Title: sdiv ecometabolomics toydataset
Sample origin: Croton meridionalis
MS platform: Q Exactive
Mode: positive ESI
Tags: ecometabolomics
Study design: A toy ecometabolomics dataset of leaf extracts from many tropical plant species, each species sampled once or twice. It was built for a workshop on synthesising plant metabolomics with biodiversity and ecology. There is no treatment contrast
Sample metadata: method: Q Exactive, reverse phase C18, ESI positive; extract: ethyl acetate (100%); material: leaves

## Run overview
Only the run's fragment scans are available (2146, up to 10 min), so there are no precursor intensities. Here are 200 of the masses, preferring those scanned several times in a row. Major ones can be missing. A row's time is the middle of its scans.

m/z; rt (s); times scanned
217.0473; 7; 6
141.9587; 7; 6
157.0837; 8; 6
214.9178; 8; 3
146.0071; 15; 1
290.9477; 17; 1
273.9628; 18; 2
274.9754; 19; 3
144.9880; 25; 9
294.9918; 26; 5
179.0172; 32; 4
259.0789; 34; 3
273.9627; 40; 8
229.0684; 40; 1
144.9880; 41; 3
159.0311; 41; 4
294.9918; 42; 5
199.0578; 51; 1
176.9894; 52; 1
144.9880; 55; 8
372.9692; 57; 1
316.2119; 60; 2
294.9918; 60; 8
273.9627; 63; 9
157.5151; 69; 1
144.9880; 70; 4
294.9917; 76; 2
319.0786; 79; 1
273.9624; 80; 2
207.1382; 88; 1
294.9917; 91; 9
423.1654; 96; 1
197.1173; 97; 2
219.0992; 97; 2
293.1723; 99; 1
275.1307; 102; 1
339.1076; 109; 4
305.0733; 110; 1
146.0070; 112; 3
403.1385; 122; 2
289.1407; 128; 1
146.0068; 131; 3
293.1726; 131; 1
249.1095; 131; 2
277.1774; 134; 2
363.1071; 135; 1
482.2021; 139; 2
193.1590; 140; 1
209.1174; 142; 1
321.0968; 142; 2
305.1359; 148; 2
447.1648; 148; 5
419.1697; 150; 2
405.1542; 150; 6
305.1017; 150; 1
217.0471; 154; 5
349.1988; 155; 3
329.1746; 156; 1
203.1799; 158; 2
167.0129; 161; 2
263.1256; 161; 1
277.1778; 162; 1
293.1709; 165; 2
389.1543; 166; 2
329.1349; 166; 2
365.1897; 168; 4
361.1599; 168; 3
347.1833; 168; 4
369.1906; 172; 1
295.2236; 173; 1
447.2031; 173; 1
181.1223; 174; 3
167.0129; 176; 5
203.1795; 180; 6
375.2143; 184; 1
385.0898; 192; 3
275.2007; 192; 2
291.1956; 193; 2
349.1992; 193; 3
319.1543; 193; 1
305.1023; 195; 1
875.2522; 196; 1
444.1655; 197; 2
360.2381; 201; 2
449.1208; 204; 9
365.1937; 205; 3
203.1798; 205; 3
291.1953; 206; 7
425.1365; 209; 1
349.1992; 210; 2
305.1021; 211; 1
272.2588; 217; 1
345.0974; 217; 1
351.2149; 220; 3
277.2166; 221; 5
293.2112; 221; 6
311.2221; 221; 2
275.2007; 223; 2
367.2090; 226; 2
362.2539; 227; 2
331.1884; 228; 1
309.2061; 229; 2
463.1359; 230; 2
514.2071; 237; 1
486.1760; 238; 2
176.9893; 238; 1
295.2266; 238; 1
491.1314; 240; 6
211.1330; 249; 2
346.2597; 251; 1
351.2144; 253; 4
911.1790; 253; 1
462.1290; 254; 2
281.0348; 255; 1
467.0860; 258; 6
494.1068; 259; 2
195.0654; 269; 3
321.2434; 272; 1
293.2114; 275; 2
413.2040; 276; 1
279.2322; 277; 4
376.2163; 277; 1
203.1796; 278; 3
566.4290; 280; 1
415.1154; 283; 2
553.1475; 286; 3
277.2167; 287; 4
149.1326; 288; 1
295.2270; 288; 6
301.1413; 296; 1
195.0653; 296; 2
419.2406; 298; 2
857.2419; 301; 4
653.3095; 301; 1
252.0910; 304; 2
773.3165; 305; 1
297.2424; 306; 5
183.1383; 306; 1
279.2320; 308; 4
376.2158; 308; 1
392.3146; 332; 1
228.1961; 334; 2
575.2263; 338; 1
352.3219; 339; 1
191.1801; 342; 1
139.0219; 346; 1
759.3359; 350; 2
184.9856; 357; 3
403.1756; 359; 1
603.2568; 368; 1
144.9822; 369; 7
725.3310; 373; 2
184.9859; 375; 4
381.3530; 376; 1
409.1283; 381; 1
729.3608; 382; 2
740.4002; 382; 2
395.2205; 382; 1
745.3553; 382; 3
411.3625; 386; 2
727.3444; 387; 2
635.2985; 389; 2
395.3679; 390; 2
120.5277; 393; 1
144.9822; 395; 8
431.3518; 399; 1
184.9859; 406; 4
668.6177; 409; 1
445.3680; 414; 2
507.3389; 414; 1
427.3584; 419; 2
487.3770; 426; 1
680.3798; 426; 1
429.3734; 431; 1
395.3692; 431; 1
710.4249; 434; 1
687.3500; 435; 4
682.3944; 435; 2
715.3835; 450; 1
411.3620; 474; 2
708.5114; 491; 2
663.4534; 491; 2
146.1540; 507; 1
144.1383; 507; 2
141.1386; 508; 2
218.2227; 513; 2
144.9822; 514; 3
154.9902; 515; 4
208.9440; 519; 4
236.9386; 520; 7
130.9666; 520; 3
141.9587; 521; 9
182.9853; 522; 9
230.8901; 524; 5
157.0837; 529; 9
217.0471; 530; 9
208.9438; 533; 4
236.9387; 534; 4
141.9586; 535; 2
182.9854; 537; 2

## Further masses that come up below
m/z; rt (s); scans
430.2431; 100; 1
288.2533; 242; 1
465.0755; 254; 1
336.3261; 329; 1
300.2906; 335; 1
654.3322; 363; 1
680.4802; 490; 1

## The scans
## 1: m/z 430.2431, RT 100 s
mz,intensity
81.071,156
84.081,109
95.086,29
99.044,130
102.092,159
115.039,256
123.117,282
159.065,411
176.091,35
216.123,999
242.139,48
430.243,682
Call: Likely COC(=O)CCC(=O)OCCN1C(C)(C)CC(OC(=O)CCC(=O)OC)CC1(C)C (C21H35NO8, [M+H]+). (p = 0.78).
Possible structures for C21H35NO8 [M+H]+ (probability): COC(=O)CCC(=O)OCCN1C(C)(C)CC(OC(=O)CCC(=O)OC)CC1(C)C, p=0.78; not listed, p=0.22
Fragment ions: 430.243 C21H36NO8+ (precursor); 242.139 C12H20NO4+; 216.123 C10H18NO4+; 159.065 C7H11O4+ (piece *CCOC(=O)CCC(=O)OC); 123.117 C9H15+; 115.039 C5H7O3+ (piece *C(=O)CCC(=O)OC); 102.092 C5H12NO+; 99.044 C5H7O2+; 84.081 C5H10N+ tetrahydropyridinium (piperidine type); 81.071 C6H9+

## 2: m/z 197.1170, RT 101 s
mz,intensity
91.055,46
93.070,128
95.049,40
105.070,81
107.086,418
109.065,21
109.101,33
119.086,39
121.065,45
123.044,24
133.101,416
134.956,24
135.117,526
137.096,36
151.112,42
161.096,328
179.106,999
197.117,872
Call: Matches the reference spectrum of Loliolide. Formula C11H16O3, ion [M+H]+, structure C12=CC(=O)OC1(C)CC(O)CC2(C)C.
Fragment ions: 197.117 C11H17O3+ (precursor); 179.106 C11H15O2+ (loss of H2O); 161.096 C11H13O+ (loss of 2 H2O); 151.112 C10H15O+ (loss of CH2O2); 137.096 C9H13O+ (loss of C2H4O2); 135.117 C10H15+ (loss of CH2O3); 133.101 C10H13+ (loss of CH2O2 + H2O); 123.044 C7H7O2+ (loss of C4H10O); 121.065 C8H9O+ (loss of C3H8O2); 119.086 C9H11+ (loss of C2H6O3); 109.101 C8H13+ (loss of C3H4O3); 109.065 C7H9O+ (loss of C4H8O2); 107.086 C8H11+ (loss of C3H6O3); 105.070 C8H9+ (loss of C3H8O3); 95.049 C6H7O+; 93.070 C7H9+; 91.055 C7H7+

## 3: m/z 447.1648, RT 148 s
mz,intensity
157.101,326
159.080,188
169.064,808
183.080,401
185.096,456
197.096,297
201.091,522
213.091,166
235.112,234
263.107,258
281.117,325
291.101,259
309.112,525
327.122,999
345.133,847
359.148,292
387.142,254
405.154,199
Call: C23H27O9+; most likely C23H26O9 as [M+H]+. No structure assigned. (p = 0.75).
Fragment ions: 405.154 C21H25O8+ (loss of C2H2O); 345.133 C19H21O6+; 327.122 C19H19O5+; 309.112 C19H17O4+; 281.117 C18H17O3+; 263.107 C18H15O2+; 235.112 C17H15O+; 201.091 C13H13O2+; 197.096 C14H13O+; 185.096 C13H13O+; 183.080 C13H11O+; 169.064 C12H9O+; 159.080 C11H11O+; 157.101 C12H13+

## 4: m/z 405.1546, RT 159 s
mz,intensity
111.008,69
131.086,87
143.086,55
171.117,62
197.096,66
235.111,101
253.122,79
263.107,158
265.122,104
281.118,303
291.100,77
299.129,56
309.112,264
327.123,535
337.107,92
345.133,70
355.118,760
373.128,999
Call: C21H25O8+; most likely C21H24O8 as [M+H]+. No structure assigned. (p = 0.80).
Fragment ions: 373.128 C20H21O7+ (loss of CH4O); 355.118 C20H19O6+; 337.107 C20H17O5+; 327.123 C19H19O5+ (loss of C2H6O3); 309.112 C19H17O4+; 299.129 C18H19O4+; 281.118 C18H17O3+; 265.122 C18H17O2+; 263.107 C18H15O2+; 253.122 C17H17O2+; 171.117 C13H15+; 143.086 C11H11+; 131.086 C10H11+; 111.008 C5H3O3+

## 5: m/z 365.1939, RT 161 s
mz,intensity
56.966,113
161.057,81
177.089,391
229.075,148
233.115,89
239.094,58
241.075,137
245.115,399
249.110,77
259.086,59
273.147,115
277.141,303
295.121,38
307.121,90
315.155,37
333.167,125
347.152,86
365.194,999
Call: C18H30NaO6+; most likely C18H30O6 as [M+Na]+. No structure assigned. A better scan would help confirm this. (p = 0.90).
Fragment ions: 365.194 C18H30NaO6+ (precursor); 333.167 C17H26NaO5+ (loss of CH4O); 277.141 C14H22NaO4+ (loss of C4H8O2); 273.147 C15H22NaO3+ (loss of C3H8O3); 249.110 C12H18NaO4+; 245.115 C13H18NaO3+; 233.115 C12H18NaO3+; 177.089 C9H14NaO2+; 161.057 C8H10NaO2+

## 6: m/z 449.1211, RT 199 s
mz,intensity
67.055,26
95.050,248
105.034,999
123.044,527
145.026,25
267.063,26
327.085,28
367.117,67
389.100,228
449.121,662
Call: C23H22NaO8+; most likely C23H22O8 as [M+Na]+. No structure assigned. (p = 0.99). Class: Benzene and substituted derivatives.
Possible structures for C23H22O8 [M+Na]+ (probability): HY-N2634, CC(=O)OC1C(OC(=O)c2ccccc2)C=CC(O)C1(O)COC(=O)c1ccccc1, p=0.18; Uvaridacol A, CC(=O)OC1C(COC(=O)c2ccccc2)=CC(O)C(O)C1OC(=O)c1ccccc1, p=0.11; Uvaridacol H, CC(=O)OC1C(O)C(OC(=O)c2ccccc2)C=CC1(O)COC(=O)c1ccccc1, p=0.10; CC(=O)OC1C(OC(=O)c2ccccc2)C(COC(=O)c2ccccc2)=CC(O)C1O, p=0.05; Uvarigranol E, CC(=O)OCC1(O)C(OC(=O)c2ccccc2)C=CC(OC(=O)c2ccccc2)C1O, p=0.04; not listed, p=0.52
Fragment ions: 449.121 C23H22NaO8+ (precursor); 389.100 C21H18NaO6+ (loss of C2H4O2); 367.117 C19H20NaO6+ (loss of C4H2O2); 123.044 C7H7O2+; 105.034 C7H5O+; 95.050 C6H7O+

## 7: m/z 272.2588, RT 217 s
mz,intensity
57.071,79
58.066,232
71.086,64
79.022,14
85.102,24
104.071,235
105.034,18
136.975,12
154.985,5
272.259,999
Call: Likely 2-(Dodecyldimethylammonio)acetate, CCCCCCCCCCCC[N+](C)(C)CC(=O)[O-] or a close isomer (C16H33NO2, [M+H]+). (p = 0.82). Class: Carboxylic acids and derivatives.
Fragment ions: 272.259 C16H34NO2+ (precursor); 104.071 C4H10NO2+; 85.102 C6H13+; 71.086 C5H11+; 58.066 C3H8N+; 57.071 C4H9+

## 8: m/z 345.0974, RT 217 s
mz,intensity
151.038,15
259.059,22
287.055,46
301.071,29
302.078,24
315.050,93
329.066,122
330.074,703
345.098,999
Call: Tentatively Pachypodol, COc1cc(O)c2c(=O)c(OC)c(-c3ccc(O)c(OC)c3)oc2c1 (C18H16O7, [M+H]+). (p = 0.51). Class: Flavonoids.
Possible structures for C18H16O7 [M+H]+ (probability): Pachypodol, COc1cc(O)c2c(=O)c(OC)c(-c3ccc(O)c(OC)c3)oc2c1, p=0.51; Ayanin, COc1cc(O)c2c(=O)c(OC)c(-c3ccc(OC)c(O)c3)oc2c1, p=0.11; not listed, p=0.38
Fragment ions: 345.098 C18H17O7+ (precursor); 330.074 C17H14O7+•; 329.066 C17H13O7+ (loss of CH4); 315.050 C16H11O7+ (loss of C2H6); 301.071 C16H13O6+ (loss of C2H4O); 287.055 C15H11O6+ (loss of C3H6O)

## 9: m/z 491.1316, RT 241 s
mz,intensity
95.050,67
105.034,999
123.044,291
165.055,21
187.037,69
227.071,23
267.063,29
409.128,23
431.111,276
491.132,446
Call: C25H24NaO9+; most likely C25H24O9 as [M+Na]+. No structure assigned. (p = 0.90). Class: Carboxylic acids and derivatives.
Possible structures for C25H24O9 [M+Na]+ (probability): cleistenediol F, CC(=O)OC1C=CC(OC(=O)c2ccccc2)C(O)(COC(=O)c2ccccc2)C1OC(C)=O, p=0.11; CC(=O)OCC1(O)C(OC(C)=O)C=CC(OC(=O)c2ccccc2)C1OC(=O)c1ccccc1, p=0.09; CC(=O)OC1C=CC(OC(=O)c2ccccc2)C(OC(C)=O)C1(O)COC(=O)c1ccccc1, p=0.06; CC(=O)OC1C=C(COC(=O)c2ccccc2)C(OC(C)=O)C(OC(=O)c2ccccc2)C1O (in silico), p=0.05; not listed, p=0.69
Fragment ions: 491.132 C25H24NaO9+ (precursor); 431.111 C23H20NaO7+ (loss of C2H4O2); 187.037 C9H8NaO3+; 123.044 C7H7O2+; 105.034 C7H5O+; 95.050 C6H7O+

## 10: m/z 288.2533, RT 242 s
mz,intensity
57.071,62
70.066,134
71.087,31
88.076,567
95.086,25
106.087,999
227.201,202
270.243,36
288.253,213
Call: Putatively Lauryl diethanolamide (C16H33NO3, [M+H]+): CCCCCCCCCCCC(=O)N(CCO)CCO The spectrum does not place double bonds or branches.
Fragment ions: 288.253 C16H34NO3+ (precursor); 270.243 C16H32NO2+ (loss of H2O); 227.201 C14H27O2+ (loss of C2H7NO); 106.087 C4H12NO2+; 95.086 C7H11+; 88.076 C4H10NO+; 71.087 C5H11+; 70.066 C4H8N+; 57.071 C4H9+

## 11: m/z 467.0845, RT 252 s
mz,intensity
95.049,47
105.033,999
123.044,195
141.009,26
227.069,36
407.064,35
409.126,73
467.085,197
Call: C23H21ClNaO7+; most likely C23H21ClO7 as [M+Na]+. No structure assigned. (p = 0.93).
Possible structures for C23H21ClO7 [M+Na]+ (probability): CC(=O)OC1C(COC(=O)c2ccccc2)=CC(Cl)C(O)C1OC(=O)c1ccccc1, p=0.16; CC(=O)OC1C(OC(=O)c2ccccc2)C=CC(Cl)C1(O)COC(=O)c1ccccc1 (in silico), p=0.12; CC(=O)OC1C=CC(Cl)C(O)(COC(=O)c2ccccc2)C1OC(=O)c1ccccc1 (in silico), p=0.06; not listed, p=0.66
Fragment ions: 467.085 C23H21ClNaO7+ (precursor); 123.044 C7H7O2+; 105.033 C7H5O+; 95.049 C6H7O+

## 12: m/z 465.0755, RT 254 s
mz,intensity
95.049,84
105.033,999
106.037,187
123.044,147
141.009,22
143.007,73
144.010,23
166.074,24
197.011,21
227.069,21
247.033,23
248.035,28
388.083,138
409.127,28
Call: Tentatively O=C(CN1C(=C(O)c2ccccc2)C(=O)c2ccccc2S1(=O)=O)c1ccc([N+](=O)[O-])cc1 (C23H16N2O7S, [M+H]+). (p = 0.57).
Fragment ions: 388.083 C22H14NO6+ (loss of CH3NOS); 123.044 C7H7O2+; 105.033 C7H5O+; 95.049 C6H7O+

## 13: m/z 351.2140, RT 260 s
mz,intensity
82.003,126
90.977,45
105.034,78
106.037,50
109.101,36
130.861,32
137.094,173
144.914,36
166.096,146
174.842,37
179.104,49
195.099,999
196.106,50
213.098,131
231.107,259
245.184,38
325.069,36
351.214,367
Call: C18H32NaO5+; most likely C18H32O5 as [M+Na]+. No structure assigned. (p = 0.74).
Fragment ions: 351.214 C18H32NaO5+ (precursor); 195.099 C9H16NaO3+; 179.104 C9H16NaO2+; 137.094 C7H14NaO+; 105.034 C7H5O+

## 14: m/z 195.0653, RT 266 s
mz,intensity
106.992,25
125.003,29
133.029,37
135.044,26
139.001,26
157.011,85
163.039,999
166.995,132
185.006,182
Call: Likely Dimethyl phthalate, COC(=O)c1ccccc1C(=O)OC (C10H10O4, [M+H]+). (p = 0.72).
Possible structures for C10H10O4 [M+H]+ (probability): Dimethyl phthalate, COC(=O)c1ccccc1C(=O)OC, p=0.72; not listed, p=0.28
Fragment ions: 163.039 C9H7O3+ (loss of CH4O)

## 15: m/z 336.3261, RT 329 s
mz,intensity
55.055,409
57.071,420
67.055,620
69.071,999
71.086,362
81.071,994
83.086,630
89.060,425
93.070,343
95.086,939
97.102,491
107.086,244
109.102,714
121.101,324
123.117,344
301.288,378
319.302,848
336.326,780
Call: Tentatively the lipid FA 22:2 amide (C22H41NO, [M+H]+). (p = 0.61).
Fragment ions: 336.326 C22H42NO+ (precursor); 319.302 C22H39O+ (loss of NH3); 123.117 C9H15+; 121.101 C9H13+; 109.102 C8H13+; 107.086 C8H11+; 97.102 C7H13+; 95.086 C7H11+; 93.070 C7H9+; 83.086 C6H11+; 81.071 C6H9+; 71.086 C5H11+; 69.071 C5H9+; 67.055 C5H7+; 57.071 C4H9+; 55.055 C4H7+

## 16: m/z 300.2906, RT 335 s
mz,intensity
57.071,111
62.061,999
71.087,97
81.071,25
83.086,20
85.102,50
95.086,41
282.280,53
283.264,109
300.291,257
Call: Neutral formula C18H37NO2 ([M+H]+); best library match Palmitoylethanolamide, SMILES C(=O)(CCCCCCCCCCCCCCC)NCCO. Lipid shorthand: NAE 16:0. The spectrum does not place double bonds or branches.
Fragment ions: 300.291 C18H38NO2+ (precursor); 283.264 C18H35O2+ (loss of NH3); 282.280 C18H36NO+ (loss of H2O); 95.086 C7H11+; 85.102 C6H13+; 83.086 C6H11+; 81.071 C6H9+; 71.087 C5H11+; 62.061 C2H8NO+

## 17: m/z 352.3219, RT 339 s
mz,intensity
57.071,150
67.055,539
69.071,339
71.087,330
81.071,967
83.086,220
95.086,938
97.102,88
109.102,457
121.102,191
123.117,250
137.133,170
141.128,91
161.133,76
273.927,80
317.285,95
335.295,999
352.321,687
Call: Tentatively the lipid FA 22:3 (C22H38O2, [M+NH4]+). (p = 0.50).
Fragment ions: 352.321 C22H42NO2+ (precursor); 335.295 C22H39O2+ (loss of NH3); 317.285 C22H37O+ (loss of H2O + NH3); 161.133 C12H17+; 141.128 C9H17O+; 137.133 C10H17+; 123.117 C9H15+; 121.102 C9H13+; 109.102 C8H13+; 97.102 C7H13+; 95.086 C7H11+; 83.086 C6H11+; 81.071 C6H9+; 71.087 C5H11+; 69.071 C5H9+; 67.055 C5H7+; 57.071 C4H9+

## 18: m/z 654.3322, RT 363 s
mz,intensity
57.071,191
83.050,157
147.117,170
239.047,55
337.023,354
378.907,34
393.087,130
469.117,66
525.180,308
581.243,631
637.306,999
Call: Tentatively CC(C)(C)c1ccc(OP2(=O)OCC3(CO2)COP(=O)(Oc2ccc(C(C)(C)C)cc2C(C)(C)C)OC3)c(C(C)(C)C)c1 (C33H50O8P2, [M+NH4]+). (p = 0.66).
Possible structures for C33H50O8P2 [M+NH4]+ (probability): CC(C)(C)c1ccc(OP2(=O)OCC3(CO2)COP(=O)(Oc2ccc(C(C)(C)C)cc2C(C)(C)C)OC3)c(C(C)(C)C)c1, p=0.66; not listed, p=0.34
Fragment ions: 637.306 C33H51O8P2+ (loss of NH3); 581.243 C29H43O8P2+ (loss of C4H11N); 525.180 C25H35O8P2+; 469.117 C21H27O8P2+; 393.087 C15H23O8P2+; 147.117 C11H15+; 83.050 C5H7O+; 57.071 C4H9+

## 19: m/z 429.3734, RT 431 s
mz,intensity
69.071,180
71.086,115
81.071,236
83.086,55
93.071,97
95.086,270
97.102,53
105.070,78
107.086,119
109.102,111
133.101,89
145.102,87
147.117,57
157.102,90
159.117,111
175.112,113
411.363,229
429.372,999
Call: [M+H]+ of C29H48O2; a weak lead is CCC(CCC(C)C1CCC2C3C(=O)C=C4CC(O)CCC4(C)C3CCC12C)C(C)C or something close to it. (p = 0.51).
Possible structures for C29H48O2 [M+H]+ (probability): CCC(CCC(C)C1CCC2C3C(=O)C=C4CC(O)CCC4(C)C3CCC12C)C(C)C, p=0.46; Stigmastane-3,6-dione, CCC(CCC(C)C1CCC2C3CC(=O)C4CC(=O)CCC4(C)C3CCC12C)C(C)C, p=0.08; CCC(CCC(C)C1CCC2C3C(C=O)=C4CC(O)CCC4(C)C3CCC12C)C(C)C, p=0.04; CCC(CCC(C)C1CCC2C3C(=O)C(=O)C4CCCCC4(C)C3CCC12C)C(C)C, p=0.03; not listed, p=0.39
Fragment ions: 429.372 C29H49O2+ (precursor); 411.363 C29H47O+ (loss of H2O); 175.112 C12H15O+; 159.117 C12H15+; 157.102 C12H13+; 147.117 C11H15+; 145.102 C11H13+; 133.101 C10H13+; 109.102 C8H13+; 107.086 C8H11+; 105.070 C8H9+; 97.102 C7H13+; 95.086 C7H11+; 93.071 C7H9+; 83.086 C6H11+; 81.071 C6H9+; 71.086 C5H11+; 69.071 C5H9+

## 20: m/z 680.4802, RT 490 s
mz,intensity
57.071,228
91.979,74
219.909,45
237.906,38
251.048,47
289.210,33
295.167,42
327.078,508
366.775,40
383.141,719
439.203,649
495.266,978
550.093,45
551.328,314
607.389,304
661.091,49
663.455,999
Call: Likely Tris(2,4-di-tert-butylphenyl)phosphate, CC(C)(C)c1ccc(OP(=O)(Oc2ccc(C(C)(C)C)cc2C(C)(C)C)Oc2ccc(C(C)(C)C)cc2C(C)(C)C)c(C(C)(C)C)c1 (C42H63O4P, [M+NH4]+). (p = 0.72).
Possible structures for C42H63O4P [M+NH4]+ (probability): Tris(2,4-di-tert-butylphenyl)phosphate, CC(C)(C)c1ccc(OP(=O)(Oc2ccc(C(C)(C)C)cc2C(C)(C)C)Oc2ccc(C(C)(C)C)cc2C(C)(C)C)c(C(C)(C)C)c1, p=0.72; not listed, p=0.28
Fragment ions: 663.455 C42H64O4P+ (loss of NH3); 551.328 C34H48O4P+; 495.266 C30H40O4P+; 439.203 C26H32O4P+; 383.141 C22H24O4P+; 327.078 C18H16O4P+; 251.048 C12H12O4P+; 57.071 C4H9+ (piece *C(C)(C)C)

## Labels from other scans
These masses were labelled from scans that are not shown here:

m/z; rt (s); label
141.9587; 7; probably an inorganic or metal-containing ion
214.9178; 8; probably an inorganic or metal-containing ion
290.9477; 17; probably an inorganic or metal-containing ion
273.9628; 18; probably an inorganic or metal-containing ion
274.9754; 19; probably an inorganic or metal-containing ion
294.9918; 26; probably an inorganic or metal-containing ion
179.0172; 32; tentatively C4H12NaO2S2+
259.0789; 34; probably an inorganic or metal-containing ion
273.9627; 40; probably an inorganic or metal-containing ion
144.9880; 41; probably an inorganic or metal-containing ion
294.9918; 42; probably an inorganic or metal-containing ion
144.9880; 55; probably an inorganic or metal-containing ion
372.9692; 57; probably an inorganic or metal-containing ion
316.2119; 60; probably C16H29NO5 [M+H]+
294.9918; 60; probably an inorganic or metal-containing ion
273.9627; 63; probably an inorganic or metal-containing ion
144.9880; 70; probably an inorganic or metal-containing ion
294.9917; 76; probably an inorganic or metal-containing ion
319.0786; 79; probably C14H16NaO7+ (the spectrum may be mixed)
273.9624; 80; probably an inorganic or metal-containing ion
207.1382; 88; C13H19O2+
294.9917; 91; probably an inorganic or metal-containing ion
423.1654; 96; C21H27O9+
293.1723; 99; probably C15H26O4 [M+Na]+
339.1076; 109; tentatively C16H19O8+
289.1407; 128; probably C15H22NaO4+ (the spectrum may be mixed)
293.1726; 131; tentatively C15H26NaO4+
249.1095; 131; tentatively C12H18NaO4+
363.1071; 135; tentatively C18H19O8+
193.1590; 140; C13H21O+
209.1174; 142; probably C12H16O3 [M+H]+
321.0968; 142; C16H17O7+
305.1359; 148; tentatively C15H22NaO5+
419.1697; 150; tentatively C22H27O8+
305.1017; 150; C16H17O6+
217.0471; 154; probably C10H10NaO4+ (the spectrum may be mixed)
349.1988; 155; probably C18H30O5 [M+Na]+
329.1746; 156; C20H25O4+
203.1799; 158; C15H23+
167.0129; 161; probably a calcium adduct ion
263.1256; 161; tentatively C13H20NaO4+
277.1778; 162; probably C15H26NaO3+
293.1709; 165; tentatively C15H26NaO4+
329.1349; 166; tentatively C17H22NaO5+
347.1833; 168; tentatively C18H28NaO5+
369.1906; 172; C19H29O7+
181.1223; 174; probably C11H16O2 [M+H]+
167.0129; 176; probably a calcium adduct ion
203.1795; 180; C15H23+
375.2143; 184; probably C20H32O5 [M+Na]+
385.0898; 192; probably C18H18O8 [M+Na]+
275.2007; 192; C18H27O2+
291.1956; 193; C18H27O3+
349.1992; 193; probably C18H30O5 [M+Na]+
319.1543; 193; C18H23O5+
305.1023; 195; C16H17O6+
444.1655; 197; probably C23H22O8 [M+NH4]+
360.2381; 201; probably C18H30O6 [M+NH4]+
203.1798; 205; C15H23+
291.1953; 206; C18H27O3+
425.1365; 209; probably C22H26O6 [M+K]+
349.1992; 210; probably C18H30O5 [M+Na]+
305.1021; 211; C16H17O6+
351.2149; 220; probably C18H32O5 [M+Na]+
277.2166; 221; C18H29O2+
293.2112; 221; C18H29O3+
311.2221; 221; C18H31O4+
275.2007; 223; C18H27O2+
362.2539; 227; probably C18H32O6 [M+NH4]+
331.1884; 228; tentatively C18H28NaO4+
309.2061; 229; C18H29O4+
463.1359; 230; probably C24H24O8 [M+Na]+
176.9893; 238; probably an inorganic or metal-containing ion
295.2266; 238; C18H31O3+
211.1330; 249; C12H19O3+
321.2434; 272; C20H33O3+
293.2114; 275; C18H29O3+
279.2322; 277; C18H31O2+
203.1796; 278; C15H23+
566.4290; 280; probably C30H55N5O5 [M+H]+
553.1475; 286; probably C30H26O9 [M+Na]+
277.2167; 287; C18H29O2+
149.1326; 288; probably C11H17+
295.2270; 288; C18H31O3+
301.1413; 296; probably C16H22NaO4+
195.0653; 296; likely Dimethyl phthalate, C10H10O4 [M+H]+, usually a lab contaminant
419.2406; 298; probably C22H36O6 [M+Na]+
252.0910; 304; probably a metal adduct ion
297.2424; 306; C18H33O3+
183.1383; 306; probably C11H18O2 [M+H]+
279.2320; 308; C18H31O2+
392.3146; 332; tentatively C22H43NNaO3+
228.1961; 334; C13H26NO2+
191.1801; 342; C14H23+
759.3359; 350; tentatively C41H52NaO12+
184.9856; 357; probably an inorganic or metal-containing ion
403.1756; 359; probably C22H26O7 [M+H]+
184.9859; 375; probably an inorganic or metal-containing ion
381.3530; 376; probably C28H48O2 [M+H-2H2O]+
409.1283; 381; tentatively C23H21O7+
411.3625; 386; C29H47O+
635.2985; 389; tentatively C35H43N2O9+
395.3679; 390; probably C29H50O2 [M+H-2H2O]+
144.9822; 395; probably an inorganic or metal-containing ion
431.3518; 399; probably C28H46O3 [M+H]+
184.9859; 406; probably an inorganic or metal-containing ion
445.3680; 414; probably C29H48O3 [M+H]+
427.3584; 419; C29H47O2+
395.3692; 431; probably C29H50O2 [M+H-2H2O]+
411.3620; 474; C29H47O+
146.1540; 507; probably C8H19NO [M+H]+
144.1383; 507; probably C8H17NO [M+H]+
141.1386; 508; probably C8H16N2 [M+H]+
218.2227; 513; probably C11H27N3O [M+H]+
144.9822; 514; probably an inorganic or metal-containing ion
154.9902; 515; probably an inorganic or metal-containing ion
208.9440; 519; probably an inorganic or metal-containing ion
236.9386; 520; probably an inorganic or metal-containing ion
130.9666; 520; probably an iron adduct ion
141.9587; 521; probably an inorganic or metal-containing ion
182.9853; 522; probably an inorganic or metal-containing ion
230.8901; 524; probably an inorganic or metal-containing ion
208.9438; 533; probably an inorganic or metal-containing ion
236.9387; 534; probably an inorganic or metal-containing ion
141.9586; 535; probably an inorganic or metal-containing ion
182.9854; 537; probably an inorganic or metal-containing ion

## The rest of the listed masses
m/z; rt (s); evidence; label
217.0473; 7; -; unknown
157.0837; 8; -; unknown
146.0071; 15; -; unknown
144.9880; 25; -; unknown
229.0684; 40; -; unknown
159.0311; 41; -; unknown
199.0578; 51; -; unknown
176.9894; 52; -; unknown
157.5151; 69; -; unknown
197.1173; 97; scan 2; putatively Loliolide, C11H16O3 [M+H]+
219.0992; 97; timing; probably [M+Na]+ of the molecule that gives 197.1173 (putatively Loliolide)
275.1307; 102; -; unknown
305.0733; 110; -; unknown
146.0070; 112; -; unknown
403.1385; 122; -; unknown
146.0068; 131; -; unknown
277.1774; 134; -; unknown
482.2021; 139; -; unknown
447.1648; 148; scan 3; probably C23H26O9 [M+H]+
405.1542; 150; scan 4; probably C21H24O8 [M+H]+
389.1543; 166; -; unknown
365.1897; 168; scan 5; probably C18H30O6 [M+Na]+
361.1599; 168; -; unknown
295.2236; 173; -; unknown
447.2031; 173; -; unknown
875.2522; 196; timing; probably [2M+Na]+ of the molecule that gives 444.1655 (C23H22O8)
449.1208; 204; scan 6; probably C23H22O8 [M+Na]+
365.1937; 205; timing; probably [M+Na]+ of the molecule that gives 360.2381 (C18H30O6)
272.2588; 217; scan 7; likely 2-(Dodecyldimethylammonio)acetate or an isomer, C16H33NO2 [M+H]+, usually a lab contaminant
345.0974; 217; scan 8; tentatively Pachypodol, C18H16O7 [M+H]+
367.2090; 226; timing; probably [M+Na]+ of the molecule that gives 362.2539 (C18H32O6)
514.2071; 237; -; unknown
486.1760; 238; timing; probably [M+NH4]+ of the molecule that gives 491.1314 (C25H24O9)
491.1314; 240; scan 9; probably C25H24O9 [M+Na]+
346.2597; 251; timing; probably [M+NH4]+ of the molecule that gives 351.2144 (C18H32O5)
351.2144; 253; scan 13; probably C18H32O5 [M+Na]+
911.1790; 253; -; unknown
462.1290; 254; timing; probably [M+NH4]+ of the molecule that gives 467.0860 (C23H21ClO7)
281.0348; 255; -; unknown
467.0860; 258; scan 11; probably C23H21ClO7 [M+Na]+
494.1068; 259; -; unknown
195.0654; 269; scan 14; likely Dimethyl phthalate, C10H10O4 [M+H]+, usually a lab contaminant
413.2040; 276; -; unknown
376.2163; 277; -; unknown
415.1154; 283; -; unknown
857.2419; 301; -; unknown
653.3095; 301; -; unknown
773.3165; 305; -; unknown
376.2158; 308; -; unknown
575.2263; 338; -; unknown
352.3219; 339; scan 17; tentatively FA 22:3, C22H38O2 [M+NH4]+
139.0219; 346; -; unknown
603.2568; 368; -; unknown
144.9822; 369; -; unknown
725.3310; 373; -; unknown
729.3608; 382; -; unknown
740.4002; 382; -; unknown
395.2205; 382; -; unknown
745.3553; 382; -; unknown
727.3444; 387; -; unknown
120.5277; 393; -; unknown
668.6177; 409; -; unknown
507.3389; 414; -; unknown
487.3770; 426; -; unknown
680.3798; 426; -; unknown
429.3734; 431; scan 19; tentatively CCC(CCC(C)C1CCC2C3C(=O)C=C4CC(O)CCC4(C)C3CCC12C)C(C)C or an isomer, C29H48O2 [M+H]+
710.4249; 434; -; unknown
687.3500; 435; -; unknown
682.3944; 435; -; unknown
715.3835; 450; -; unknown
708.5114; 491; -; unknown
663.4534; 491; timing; probably [M+H]+ of the molecule that gives 680.4802 (likely Tris(2,4-di-tert-butylphenyl)phosphate), usually a lab contaminant
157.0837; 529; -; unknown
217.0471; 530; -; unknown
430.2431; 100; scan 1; likely COC(=O)CCC(=O)OCCN1C(C)(C)CC(OC(=O)CCC(=O)OC)CC1(C)C, C21H35NO8 [M+H]+, usually a lab contaminant
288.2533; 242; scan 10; putatively Lauryl diethanolamide or an isomer, C16H33NO3 [M+H]+, usually a lab contaminant
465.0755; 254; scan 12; tentatively O=C(CN1C(=C(O)c2ccccc2)C(=O)c2ccccc2S1(=O)=O)c1ccc([N+](=O)[O-])cc1, C23H16N2O7S [M+H]+
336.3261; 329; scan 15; tentatively FA 22:2 amide, C22H41NO [M+H]+, usually a lab contaminant
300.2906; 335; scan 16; putatively Palmitoylethanolamide or an isomer, C18H37NO2 [M+H]+
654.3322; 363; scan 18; tentatively CC(C)(C)c1ccc(OP2(=O)OCC3(CO2)COP(=O)(Oc2ccc(C(C)(C)C)cc2C(C)(C)C)OC3)c(C(C)(C)C)c1, C33H50O8P2 [M+NH4]+, usually a lab contaminant
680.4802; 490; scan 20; likely Tris(2,4-di-tert-butylphenyl)phosphate, C42H63O4P [M+NH4]+, usually a lab contaminant

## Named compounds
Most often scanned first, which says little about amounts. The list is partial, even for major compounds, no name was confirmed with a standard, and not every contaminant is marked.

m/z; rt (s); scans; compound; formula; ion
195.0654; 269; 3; likely Dimethyl phthalate, usually a lab contaminant; C10H10O4; [M+H]+
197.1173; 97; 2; putatively Loliolide; C11H16O3; [M+H]+
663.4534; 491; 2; likely Tris(2,4-di-tert-butylphenyl)phosphate, usually a lab contaminant; C42H63O4P; probably [M+H]+
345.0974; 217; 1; tentatively Pachypodol; C18H16O7; [M+H]+
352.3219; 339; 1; tentatively FA 22:3; C22H38O2; [M+NH4]+
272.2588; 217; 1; likely 2-(Dodecyldimethylammonio)acetate or an isomer, usually a lab contaminant; C16H33NO2; [M+H]+
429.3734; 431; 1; tentatively CCC(CCC(C)C1CCC2C3C(=O)C=C4CC(O)CCC4(C)C3CCC12C)C(C)C or an isomer; C29H48O2; [M+H]+
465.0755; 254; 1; tentatively O=C(CN1C(=C(O)c2ccccc2)C(=O)c2ccccc2S1(=O)=O)c1ccc([N+](=O)[O-])cc1; C23H16N2O7S; [M+H]+
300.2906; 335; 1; putatively Palmitoylethanolamide or an isomer; C18H37NO2; [M+H]+
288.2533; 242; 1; putatively Lauryl diethanolamide or an isomer, usually a lab contaminant; C16H33NO3; [M+H]+
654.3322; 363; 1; tentatively CC(C)(C)c1ccc(OP2(=O)OCC3(CO2)COP(=O)(Oc2ccc(C(C)(C)C)cc2C(C)(C)C)OC3)c(C(C)(C)C)c1, usually a lab contaminant; C33H50O8P2; [M+NH4]+
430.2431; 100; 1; likely COC(=O)CCC(=O)OCCN1C(C)(C)CC(OC(=O)CCC(=O)OC)CC1(C)C, usually a lab contaminant; C21H35NO8; [M+H]+
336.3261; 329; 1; tentatively FA 22:2 amide, usually a lab contaminant; C22H41NO; [M+H]+